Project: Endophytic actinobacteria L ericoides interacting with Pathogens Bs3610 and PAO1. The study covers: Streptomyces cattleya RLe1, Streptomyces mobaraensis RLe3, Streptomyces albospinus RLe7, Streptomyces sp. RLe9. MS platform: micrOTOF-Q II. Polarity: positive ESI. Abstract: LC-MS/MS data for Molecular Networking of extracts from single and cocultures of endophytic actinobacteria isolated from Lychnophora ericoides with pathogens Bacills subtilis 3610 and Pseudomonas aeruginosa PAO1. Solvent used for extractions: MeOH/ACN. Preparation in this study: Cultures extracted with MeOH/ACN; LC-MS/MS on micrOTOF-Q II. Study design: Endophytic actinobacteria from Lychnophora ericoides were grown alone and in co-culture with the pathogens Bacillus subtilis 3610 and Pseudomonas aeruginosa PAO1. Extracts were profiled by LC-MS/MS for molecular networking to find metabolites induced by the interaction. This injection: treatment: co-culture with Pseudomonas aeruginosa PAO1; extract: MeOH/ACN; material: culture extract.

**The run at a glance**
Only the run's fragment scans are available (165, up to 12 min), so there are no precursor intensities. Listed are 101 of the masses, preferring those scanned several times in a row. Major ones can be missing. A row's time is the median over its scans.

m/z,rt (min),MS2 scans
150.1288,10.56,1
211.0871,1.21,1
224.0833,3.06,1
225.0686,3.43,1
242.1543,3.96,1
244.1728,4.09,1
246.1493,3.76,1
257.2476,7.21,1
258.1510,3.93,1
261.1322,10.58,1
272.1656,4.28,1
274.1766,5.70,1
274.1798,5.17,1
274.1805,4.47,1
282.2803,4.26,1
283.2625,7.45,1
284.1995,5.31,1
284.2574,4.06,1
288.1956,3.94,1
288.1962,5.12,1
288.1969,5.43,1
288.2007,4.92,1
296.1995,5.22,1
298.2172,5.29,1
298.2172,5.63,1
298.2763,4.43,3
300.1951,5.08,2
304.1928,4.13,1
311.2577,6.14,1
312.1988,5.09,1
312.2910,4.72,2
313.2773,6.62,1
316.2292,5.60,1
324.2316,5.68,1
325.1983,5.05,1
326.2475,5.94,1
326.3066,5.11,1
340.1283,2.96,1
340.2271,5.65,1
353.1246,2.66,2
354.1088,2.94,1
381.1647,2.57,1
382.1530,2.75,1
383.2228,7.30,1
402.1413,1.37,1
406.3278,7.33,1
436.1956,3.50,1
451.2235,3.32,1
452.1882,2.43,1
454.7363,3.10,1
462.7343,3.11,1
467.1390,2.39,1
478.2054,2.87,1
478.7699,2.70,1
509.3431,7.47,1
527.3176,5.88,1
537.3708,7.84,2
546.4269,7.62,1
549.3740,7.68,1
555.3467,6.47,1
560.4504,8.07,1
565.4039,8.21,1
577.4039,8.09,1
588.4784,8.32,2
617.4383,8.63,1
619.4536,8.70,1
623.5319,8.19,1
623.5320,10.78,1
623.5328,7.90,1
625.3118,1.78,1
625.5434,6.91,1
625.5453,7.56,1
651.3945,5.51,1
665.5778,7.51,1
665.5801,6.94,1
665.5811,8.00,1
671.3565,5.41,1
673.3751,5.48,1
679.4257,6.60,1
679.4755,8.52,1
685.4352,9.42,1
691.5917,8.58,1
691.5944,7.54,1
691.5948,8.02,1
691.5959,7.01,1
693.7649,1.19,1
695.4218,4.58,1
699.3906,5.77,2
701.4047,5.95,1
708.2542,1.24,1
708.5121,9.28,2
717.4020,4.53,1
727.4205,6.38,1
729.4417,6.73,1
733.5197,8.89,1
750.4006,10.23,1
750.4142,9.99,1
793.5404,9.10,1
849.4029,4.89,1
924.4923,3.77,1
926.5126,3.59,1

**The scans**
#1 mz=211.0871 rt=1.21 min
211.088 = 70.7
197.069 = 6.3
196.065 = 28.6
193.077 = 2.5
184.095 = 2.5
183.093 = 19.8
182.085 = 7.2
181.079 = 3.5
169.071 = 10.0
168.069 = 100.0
Level 2: Pyocyanin | C13H10N2O | [M+H]+ | Cn1c2cccc(=O)c-2nc2ccccc21.
Assigned peaks: 183.093 C12H11N2+ (loss of CO); 193.077 C13H9N2+ (loss of H2O); 211.088 C13H11N2O+ precursor

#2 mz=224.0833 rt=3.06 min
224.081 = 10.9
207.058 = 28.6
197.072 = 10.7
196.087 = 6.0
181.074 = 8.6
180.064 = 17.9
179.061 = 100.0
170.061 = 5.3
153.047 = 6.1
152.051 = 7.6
Neutral formula C13H9N3O ([M+H]+); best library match phenazine-1-carboxamide, SMILES NC(=O)c1cccc2nc3ccccc3nc12.
Assigned peaks: 152.051 C11H6N+ (loss of C2H4N2O); 170.061 C11H8NO+ (loss of C2H2N2); 179.061 C12H7N2+ (loss of CH3NO); 197.072 C12H9N2O+ (loss of HCN); 207.058 C13H7N2O+ (loss of NH3); 224.081 C13H10N3O+ precursor

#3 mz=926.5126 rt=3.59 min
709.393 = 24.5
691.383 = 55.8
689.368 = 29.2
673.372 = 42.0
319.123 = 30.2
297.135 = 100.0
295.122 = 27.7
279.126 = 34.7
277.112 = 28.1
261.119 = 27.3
Ion C47H76NO17+, likely [M+H]+ of C47H75NO17; structure open.
Assigned peaks: 297.135 C15H21O6+; 319.123 C10H23O11+; 673.372 C30H57O16+; 689.368 C30H57O17+; 691.383 C30H59O17+
Structure candidates for C47H75NO17 [M+H]+, most likely first: Amphotericin A, CC1C=CC=CCCC=CC=CC=CC=CC(OC2OC(C)C(O)C(N)C2O)CC2OC(O)(CC(O)CC(O)C(O)CCC(O)CC(O)CC(=O)OC(C)C(C)C1O)CC(O)C2C(=O)O: 0.15; Nystatin, CC1C=CC=CCCC=CC=CC=CC=CC(OC2OC(C)C(O)C(N)C2O)CC2OC(O)(CC(O)C(O)CCC(O)CC(O)CC(O)CC(=O)OC(C)C(C)C1O)CC(O)C2C(=O)O: 0.10; CC1C=CC=CCCC=CC=CC=CC=CCC(OC2OC(C)C(O)C(N)C2O)C2OC(O)(CC(O)C(O)CCC(O)CC(O)CC(O)CC(=O)OC(C)C(C)C1O)CC(O)C2C(=O)O: 0.05; CC1C=CC=CCCC=CC=CC=CC=CC(OC2OC(C)C(O)C(N)C2O)CC(O)C(C(=O)O)C(O)CC(=O)CC(O)C(O)CCC(O)CC(O)CC(O)CC(=O)OC(C)C(C)C1O: 0.04; CC(O)C(C)C1OC(=O)CC(O)CC(O)CC(O)CCC(O)C(O)CC2(O)CC(O)C(C(=O)O)C(CC(OC3OC(C)C(O)C(N)C3O)C=CC=CC=CC=CCCC=CC=CC1C)O2: 0.03; something else: 0.63

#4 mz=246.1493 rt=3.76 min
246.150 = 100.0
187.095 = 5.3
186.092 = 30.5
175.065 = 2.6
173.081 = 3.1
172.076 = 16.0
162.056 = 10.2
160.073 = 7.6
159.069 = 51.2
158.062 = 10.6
Ion C15H20NO2+, likely [M+H]+ of C15H19NO2; structure open.
Assigned peaks: 158.062 C10H8NO+ (loss of C5H12O); 162.056 C9H8NO2+ (loss of C6H12); 172.076 C11H10NO+ (loss of C4H10O); 186.092 C12H12NO+ (loss of C3H8O); 246.150 C15H20NO2+ precursor
Structure candidates for C15H19NO2 [M+H]+, most likely first: 2-hexyl-1-hydroxyquinolin-4-one, CCCCCCc1cc(=O)c2ccccc2n1O: 0.47; something else: 0.53

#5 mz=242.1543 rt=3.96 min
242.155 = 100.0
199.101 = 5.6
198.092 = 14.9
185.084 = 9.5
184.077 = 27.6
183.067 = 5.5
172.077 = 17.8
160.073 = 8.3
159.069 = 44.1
Formula C16H19NO, ion [M+H]+. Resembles 2-(hept-2-en-1-yl)quinolin-4(1H)-one (CCCCC=CCc1cc(=O)c2ccccc2[nH]1) but not peak for peak; possibly an isomer.
Assigned peaks: 172.077 C11H10NO+ (loss of C5H10); 184.077 C12H10NO+ (loss of C4H10); 198.092 C13H12NO+ (loss of C3H8); 242.155 C16H20NO+ precursor

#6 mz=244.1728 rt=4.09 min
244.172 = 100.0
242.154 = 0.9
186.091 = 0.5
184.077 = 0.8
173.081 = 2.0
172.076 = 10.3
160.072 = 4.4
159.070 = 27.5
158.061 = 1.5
Best structure, with high confidence: HHQ, CCCCCCCc1cc(=O)c2ccccc2[nH]1 (C16H21NO, [M+H]+). Likely class: Quinolines and derivatives.
Assigned peaks: 158.061 C10H8NO+ (*Cc1cc(=O)c2ccccc2[nH]1); 172.076 C11H10NO+ (*CCc1cc(=O)c2ccccc2[nH]1); 244.172 C16H22NO+ precursor
Structure candidates for C16H21NO [M+H]+, most likely first: HHQ, CCCCCCCc1cc(=O)c2ccccc2[nH]1: 0.92; something else: 0.08

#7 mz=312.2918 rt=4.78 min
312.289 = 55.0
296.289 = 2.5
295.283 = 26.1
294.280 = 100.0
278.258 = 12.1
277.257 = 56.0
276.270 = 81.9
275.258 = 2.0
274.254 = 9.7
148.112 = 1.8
Ion C19H38NO2+, likely [M+H]+ of C19H37NO2; structure open.
Assigned peaks: 276.270 C19H34N+ (loss of 2 H2O); 294.280 C19H36NO+ (loss of H2O); 312.289 C19H38NO2+ precursor

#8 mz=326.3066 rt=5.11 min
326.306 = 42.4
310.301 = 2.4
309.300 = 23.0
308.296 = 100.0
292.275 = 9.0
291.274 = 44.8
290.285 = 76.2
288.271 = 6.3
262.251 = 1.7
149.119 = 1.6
Ion C20H40NO2+, likely [M+H]+ of C20H39NO2; structure open.
Assigned peaks: 290.285 C20H36N+ (loss of 2 H2O); 308.296 C20H38NO+ (loss of H2O); 326.306 C20H40NO2+ precursor
Structure candidates for C20H39NO2 [M+H]+, most likely first: 2-amino-1-hydroxyicos-11-en-3-one, CCCCCCCCC=CCCCCCCCC(=O)C(N)CO: 0.07; CCCCCCCCCCCC1CC(O)CC2(CCCCN2)O1 (in silico): 0.03; something else: 0.90

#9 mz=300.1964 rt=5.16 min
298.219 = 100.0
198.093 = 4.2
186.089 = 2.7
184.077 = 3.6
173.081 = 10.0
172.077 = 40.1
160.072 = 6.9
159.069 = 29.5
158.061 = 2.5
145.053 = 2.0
Ion C19H26NO2+, likely [M+H]+ of C19H25NO2; structure open.

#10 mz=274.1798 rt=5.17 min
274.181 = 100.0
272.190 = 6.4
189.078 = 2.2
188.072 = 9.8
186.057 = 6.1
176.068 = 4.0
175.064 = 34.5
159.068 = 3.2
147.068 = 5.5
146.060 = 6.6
Ion C17H24NO2+, likely [M+H]+ of C17H23NO2; structure open. Likely class: Quinolines and derivatives.
Assigned peaks: 146.060 C9H8NO+; 188.072 C11H10NO2+ (loss of C6H14); 274.181 C17H24NO2+ precursor
Structure candidates for C17H23NO2 [M+H]+, most likely first: 3-hydroxy-2-octyl-1H-quinolin-4-one, CCCCCCCCc1nc2ccccc2c(O)c1O (in silico): 0.10; CCCCCCCc1[nH]c2ccccc2c(=O)c1OC (in silico): 0.03; something else: 0.87

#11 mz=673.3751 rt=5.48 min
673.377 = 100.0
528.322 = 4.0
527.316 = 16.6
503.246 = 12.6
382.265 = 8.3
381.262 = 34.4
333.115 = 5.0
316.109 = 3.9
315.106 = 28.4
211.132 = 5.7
Tentatively Rha-Rha-C10-C10, CCCCCCCC(CC(=O)O)OC(=O)CC(CCCCCCC)OC1OC(C)C(O)C(O)C1OC1OC(C)C(O)C(O)C1O or a related isomer (C32H58O13, [M+Na]+).
Assigned peaks: 381.262 C20H38NaO5+; 503.246 C22H40NaO11+; 673.377 C32H58NaO13+ precursor

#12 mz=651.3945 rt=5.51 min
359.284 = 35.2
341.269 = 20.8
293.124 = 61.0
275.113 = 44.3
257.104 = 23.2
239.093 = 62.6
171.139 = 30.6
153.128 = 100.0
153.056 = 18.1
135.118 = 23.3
Comes out with scan 11, and together they fit one molecule, C32H58O13, as [M+Na]+ there and [M+H]+ here. The ion is then C32H59O13+.
Assigned peaks: 135.118 C10H15+; 153.056 C8H9O3+; 153.128 C10H17O+; 171.139 C10H19O2+; 239.093 C12H15O5+; 257.104 C12H17O6+; 275.113 C12H19O7+; 293.124 C12H21O8+; 341.269 C20H37O4+
Structure candidates for C32H58O13 [M+H]+, most likely first: Rha-Rha-C10-C10, CCCCCCCC(CC(=O)O)OC(=O)CC(CCCCCCC)OC1OC(C)C(O)C(O)C1OC1OC(C)C(O)C(O)C1O: 0.49; CCCCCCCC(CC(=O)O)OC(=O)CC(CCCCCCC)OC1OC(C)C(O)C(OC2OC(C)C(O)C(O)C2O)C1O: 0.08; something else: 0.43

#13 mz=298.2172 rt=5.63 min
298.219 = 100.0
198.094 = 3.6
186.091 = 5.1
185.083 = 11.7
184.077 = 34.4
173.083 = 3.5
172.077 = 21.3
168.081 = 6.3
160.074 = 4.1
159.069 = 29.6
C20H27NO, [M+H]+: CCCCCCCCC=CCc1cc(=O)c2ccccc2[nH]1 or an isomer (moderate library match). Chain isomers are possible.
Assigned peaks: 172.077 C11H10NO+; 184.077 C12H10NO+; 186.091 C12H12NO+; 198.094 C13H12NO+; 298.219 C20H28NO+ precursor

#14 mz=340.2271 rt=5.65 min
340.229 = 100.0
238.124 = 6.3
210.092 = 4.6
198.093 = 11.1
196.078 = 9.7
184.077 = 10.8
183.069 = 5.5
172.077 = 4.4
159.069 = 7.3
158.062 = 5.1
Ion C22H30NO2+; neutral C22H29NO2, RDBE 9; structure open.
Assigned peaks: 158.062 C10H8NO+; 172.077 C11H10NO+; 184.077 C12H10NO+; 196.078 C13H10NO+; 198.093 C13H12NO+; 210.092 C14H12NO+; 238.124 C16H16NO+; 340.229 C22H30NO2+ precursor

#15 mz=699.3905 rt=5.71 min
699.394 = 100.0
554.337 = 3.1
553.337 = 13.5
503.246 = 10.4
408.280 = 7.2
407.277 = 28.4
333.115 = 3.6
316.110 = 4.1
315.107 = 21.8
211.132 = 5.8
Ion C34H60NaO13+, likely [M+Na]+ of C34H60O13; structure open. Likely class: Fatty Acyls.
Assigned peaks: 211.132 C10H20NaO3+; 407.277 C22H40NaO5+; 503.246 C22H40NaO11+; 553.337 C28H50NaO9+; 699.394 C34H60NaO13+ precursor
Structure candidates for C34H60O13 [M+Na]+, most likely first: CCCCCCCC=CC(CC(=O)O)OC(=O)CC(CCCCCCC)OC1OC(C)C(O)C(O)C1OC1OC(C)C(O)C(O)C1O (in silico): 0.12; something else: 0.88

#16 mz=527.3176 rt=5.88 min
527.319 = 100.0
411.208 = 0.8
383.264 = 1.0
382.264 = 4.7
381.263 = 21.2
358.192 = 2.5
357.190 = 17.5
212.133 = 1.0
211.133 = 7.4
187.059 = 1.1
[M+Na]+ of C26H48O9; probably Rha-C10-C10, CCCCCCCC(CC(=O)O)OC(=O)CC(CCCCCCC)OC1OC(C)C(O)C(O)C1O or a near isomer.
Assigned peaks: 187.059 C6H12NaO5+; 381.263 C20H38NaO5+; 383.264 C18H39O8+; 527.319 C26H48NaO9+ precursor

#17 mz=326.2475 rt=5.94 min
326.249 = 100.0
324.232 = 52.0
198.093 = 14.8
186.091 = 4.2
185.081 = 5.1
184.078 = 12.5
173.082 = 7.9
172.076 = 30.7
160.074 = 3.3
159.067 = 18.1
Ion C22H32NO+, likely [M+H]+ of C22H31NO; structure open.
Assigned peaks: 172.076 C11H10NO+; 184.078 C12H10NO+; 186.091 C12H12NO+; 198.093 C13H12NO+; 326.249 C22H32NO+ precursor

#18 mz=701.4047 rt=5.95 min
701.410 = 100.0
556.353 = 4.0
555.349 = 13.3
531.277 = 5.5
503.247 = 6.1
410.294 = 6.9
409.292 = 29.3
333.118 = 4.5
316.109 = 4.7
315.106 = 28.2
Tentatively CCCCCCCCCC(CC(=O)O)OC(=O)CC(CCCCCCC)OC1OC(C)C(O)C(O)C1OC1OC(C)C(O)C(O)C1O or a related isomer (C34H62O13, [M+Na]+). Likely class: Fatty Acyls.
Assigned peaks: 315.106 C12H20NaO8+; 409.292 C22H42NaO5+; 531.277 C24H44NaO11+; 555.349 C28H52NaO9+; 701.410 C34H62NaO13+ precursor
Structure candidates for C34H62O13 [M+Na]+, most likely first: CCCCCCCCCC(CC(=O)O)OC(=O)CC(CCCCCCC)OC1OC(C)C(O)C(O)C1OC1OC(C)C(O)C(O)C1O: 0.38; something else: 0.62

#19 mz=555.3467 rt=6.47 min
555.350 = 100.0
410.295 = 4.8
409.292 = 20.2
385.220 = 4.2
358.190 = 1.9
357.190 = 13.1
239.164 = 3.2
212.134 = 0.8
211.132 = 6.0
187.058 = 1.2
Tentatively CCCCCCCCCC(CC(=O)O)OC(=O)CC(CCCCCCC)OC1OC(C)C(O)C(O)C1O or a related isomer (C28H52O9, [M+Na]+).
Assigned peaks: 187.058 C6H12NaO5+; 211.132 C10H20NaO3+; 409.292 C22H42NaO5+; 555.350 C28H52NaO9+ precursor
Structure candidates for C28H52O9 [M+Na]+, most likely first: CCCCCCCCCC(CC(=O)O)OC(=O)CC(CCCCCCC)OC1OC(C)C(O)C(O)C1O: 0.40; CCCCCCCCCC(CC(=O)OC(CCCCCCC)CC(=O)O)OC1OC(C)C(O)C(O)C1O: 0.15; something else: 0.45

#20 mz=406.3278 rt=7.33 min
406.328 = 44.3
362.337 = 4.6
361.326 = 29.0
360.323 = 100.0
Tentatively 4-hydroxy-1-octadecylpyrrolidine-2-carboxylic acid, CCCCCCCCCCCCCCCCCCN1CC(O)CC1C(=O)O or a related isomer (C23H45NO3, [M+Na]+).
Assigned peaks: 360.323 C22H43NNaO+ (loss of CH2O2); 406.328 C23H45NNaO3+ precursor

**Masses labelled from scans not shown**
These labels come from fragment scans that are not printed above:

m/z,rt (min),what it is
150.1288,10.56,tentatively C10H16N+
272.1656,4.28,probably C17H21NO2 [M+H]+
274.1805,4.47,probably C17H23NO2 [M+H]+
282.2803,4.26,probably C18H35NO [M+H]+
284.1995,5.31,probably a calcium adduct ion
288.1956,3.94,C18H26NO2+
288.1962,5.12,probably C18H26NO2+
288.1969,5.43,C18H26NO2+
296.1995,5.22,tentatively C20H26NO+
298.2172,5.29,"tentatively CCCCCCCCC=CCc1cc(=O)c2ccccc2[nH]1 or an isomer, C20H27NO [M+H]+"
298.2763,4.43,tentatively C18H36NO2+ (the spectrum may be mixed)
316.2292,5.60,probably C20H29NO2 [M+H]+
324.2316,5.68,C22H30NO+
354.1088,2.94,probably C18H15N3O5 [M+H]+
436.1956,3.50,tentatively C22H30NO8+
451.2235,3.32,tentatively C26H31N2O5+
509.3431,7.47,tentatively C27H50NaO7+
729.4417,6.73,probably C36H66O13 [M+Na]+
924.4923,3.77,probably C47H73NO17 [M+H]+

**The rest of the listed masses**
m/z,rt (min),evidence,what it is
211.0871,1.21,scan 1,"putatively Pyocyanin, C13H10N2O [M+H]+"
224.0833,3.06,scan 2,"putatively phenazine-1-carboxamide, C13H9N3O [M+H]+"
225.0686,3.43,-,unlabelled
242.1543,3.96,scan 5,"tentatively 2-(hept-2-en-1-yl)quinolin-4(1H)-one or an isomer, C16H19NO [M+H]+"
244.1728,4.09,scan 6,"HHQ, C16H21NO [M+H]+"
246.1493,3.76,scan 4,probably C15H19NO2 [M+H]+
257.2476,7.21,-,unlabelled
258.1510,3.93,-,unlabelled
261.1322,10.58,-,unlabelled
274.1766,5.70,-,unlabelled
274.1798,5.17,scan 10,probably C17H23NO2 [M+H]+
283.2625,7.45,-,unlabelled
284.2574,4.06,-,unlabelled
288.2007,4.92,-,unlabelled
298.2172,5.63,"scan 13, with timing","tentatively CCCCCCCCC=CCc1cc(=O)c2ccccc2[nH]1 or an isomer, C20H27NO [M+H]+, though it may just be [M+H-H2O]+ of the molecule that gives 316.2292 (C20H29NO2)"
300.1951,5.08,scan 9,probably C19H25NO2 [M+H]+
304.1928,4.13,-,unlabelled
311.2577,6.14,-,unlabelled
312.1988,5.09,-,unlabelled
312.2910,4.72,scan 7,probably C19H37NO2 [M+H]+
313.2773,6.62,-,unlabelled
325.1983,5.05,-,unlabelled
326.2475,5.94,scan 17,probably C22H31NO [M+H]+
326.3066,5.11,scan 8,probably C20H39NO2 [M+H]+
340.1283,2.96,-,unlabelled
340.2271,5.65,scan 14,C22H30NO2+
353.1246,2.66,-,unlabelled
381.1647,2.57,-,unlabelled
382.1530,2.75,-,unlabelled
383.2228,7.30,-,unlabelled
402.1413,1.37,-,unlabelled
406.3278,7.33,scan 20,"tentatively 4-hydroxy-1-octadecylpyrrolidine-2-carboxylic acid or an isomer, C23H45NO3 [M+Na]+"
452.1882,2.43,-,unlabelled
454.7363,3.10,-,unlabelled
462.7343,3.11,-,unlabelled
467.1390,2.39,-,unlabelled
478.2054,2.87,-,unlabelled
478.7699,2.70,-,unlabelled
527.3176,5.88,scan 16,"likely Rha-C10-C10 or an isomer, C26H48O9 [M+Na]+"
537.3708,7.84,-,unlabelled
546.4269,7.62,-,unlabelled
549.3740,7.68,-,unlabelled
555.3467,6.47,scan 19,"tentatively CCCCCCCCCC(CC(=O)O)OC(=O)CC(CCCCCCC)OC1OC(C)C(O)C(O)C1O or an isomer, C28H52O9 [M+Na]+"
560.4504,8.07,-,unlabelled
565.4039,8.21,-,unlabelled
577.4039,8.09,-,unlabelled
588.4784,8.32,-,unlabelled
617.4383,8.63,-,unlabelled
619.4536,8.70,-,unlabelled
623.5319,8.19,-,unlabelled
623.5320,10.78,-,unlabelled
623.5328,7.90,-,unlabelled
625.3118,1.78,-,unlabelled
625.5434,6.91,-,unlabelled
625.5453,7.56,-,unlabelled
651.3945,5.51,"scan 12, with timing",probably [M+H]+ of the molecule that gives 673.3751 (tentatively Rha-Rha-C10-C10 or an isomer)
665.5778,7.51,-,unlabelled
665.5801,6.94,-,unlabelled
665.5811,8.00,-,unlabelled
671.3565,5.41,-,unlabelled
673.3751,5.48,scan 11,"tentatively Rha-Rha-C10-C10 or an isomer, C32H58O13 [M+Na]+"
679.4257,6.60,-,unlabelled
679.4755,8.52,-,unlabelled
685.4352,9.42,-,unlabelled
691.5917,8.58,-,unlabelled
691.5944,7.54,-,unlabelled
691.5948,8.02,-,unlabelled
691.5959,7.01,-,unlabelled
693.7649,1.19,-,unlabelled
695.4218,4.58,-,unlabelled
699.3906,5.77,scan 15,probably C34H60O13 [M+Na]+
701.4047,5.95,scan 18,"tentatively CCCCCCCCCC(CC(=O)O)OC(=O)CC(CCCCCCC)OC1OC(C)C(O)C(O)C1OC1OC(C)C(O)C(O)C1O or an isomer, C34H62O13 [M+Na]+"
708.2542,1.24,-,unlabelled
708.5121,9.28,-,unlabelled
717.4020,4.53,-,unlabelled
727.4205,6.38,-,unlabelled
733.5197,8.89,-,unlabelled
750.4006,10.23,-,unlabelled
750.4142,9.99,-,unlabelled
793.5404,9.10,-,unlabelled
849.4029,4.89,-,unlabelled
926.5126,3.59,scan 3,probably C47H75NO17 [M+H]+

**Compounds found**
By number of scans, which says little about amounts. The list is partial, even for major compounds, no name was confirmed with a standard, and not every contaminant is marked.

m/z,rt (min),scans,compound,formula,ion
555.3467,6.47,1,tentatively CCCCCCCCCC(CC(=O)O)OC(=O)CC(CCCCCCC)OC1OC(C)C(O)C(O)C1O or an isomer,C28H52O9,[M+Na]+
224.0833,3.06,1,putatively phenazine-1-carboxamide,C13H9N3O,[M+H]+
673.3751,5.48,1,tentatively Rha-Rha-C10-C10 or an isomer,C32H58O13,[M+Na]+
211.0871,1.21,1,putatively Pyocyanin,C13H10N2O,[M+H]+
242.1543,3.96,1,tentatively 2-(hept-2-en-1-yl)quinolin-4(1H)-one or an isomer,C16H19NO,[M+H]+
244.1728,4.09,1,HHQ,C16H21NO,[M+H]+
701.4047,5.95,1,tentatively CCCCCCCCCC(CC(=O)O)OC(=O)CC(CCCCCCC)OC1OC(C)C(O)C(O)C1OC1OC(C)C(O)C(O)C1O or an isomer,C34H62O13,[M+Na]+
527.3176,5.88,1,likely Rha-C10-C10 or an isomer,C26H48O9,[M+Na]+
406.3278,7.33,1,tentatively 4-hydroxy-1-octadecylpyrrolidine-2-carboxylic acid or an isomer,C23H45NO3,[M+Na]+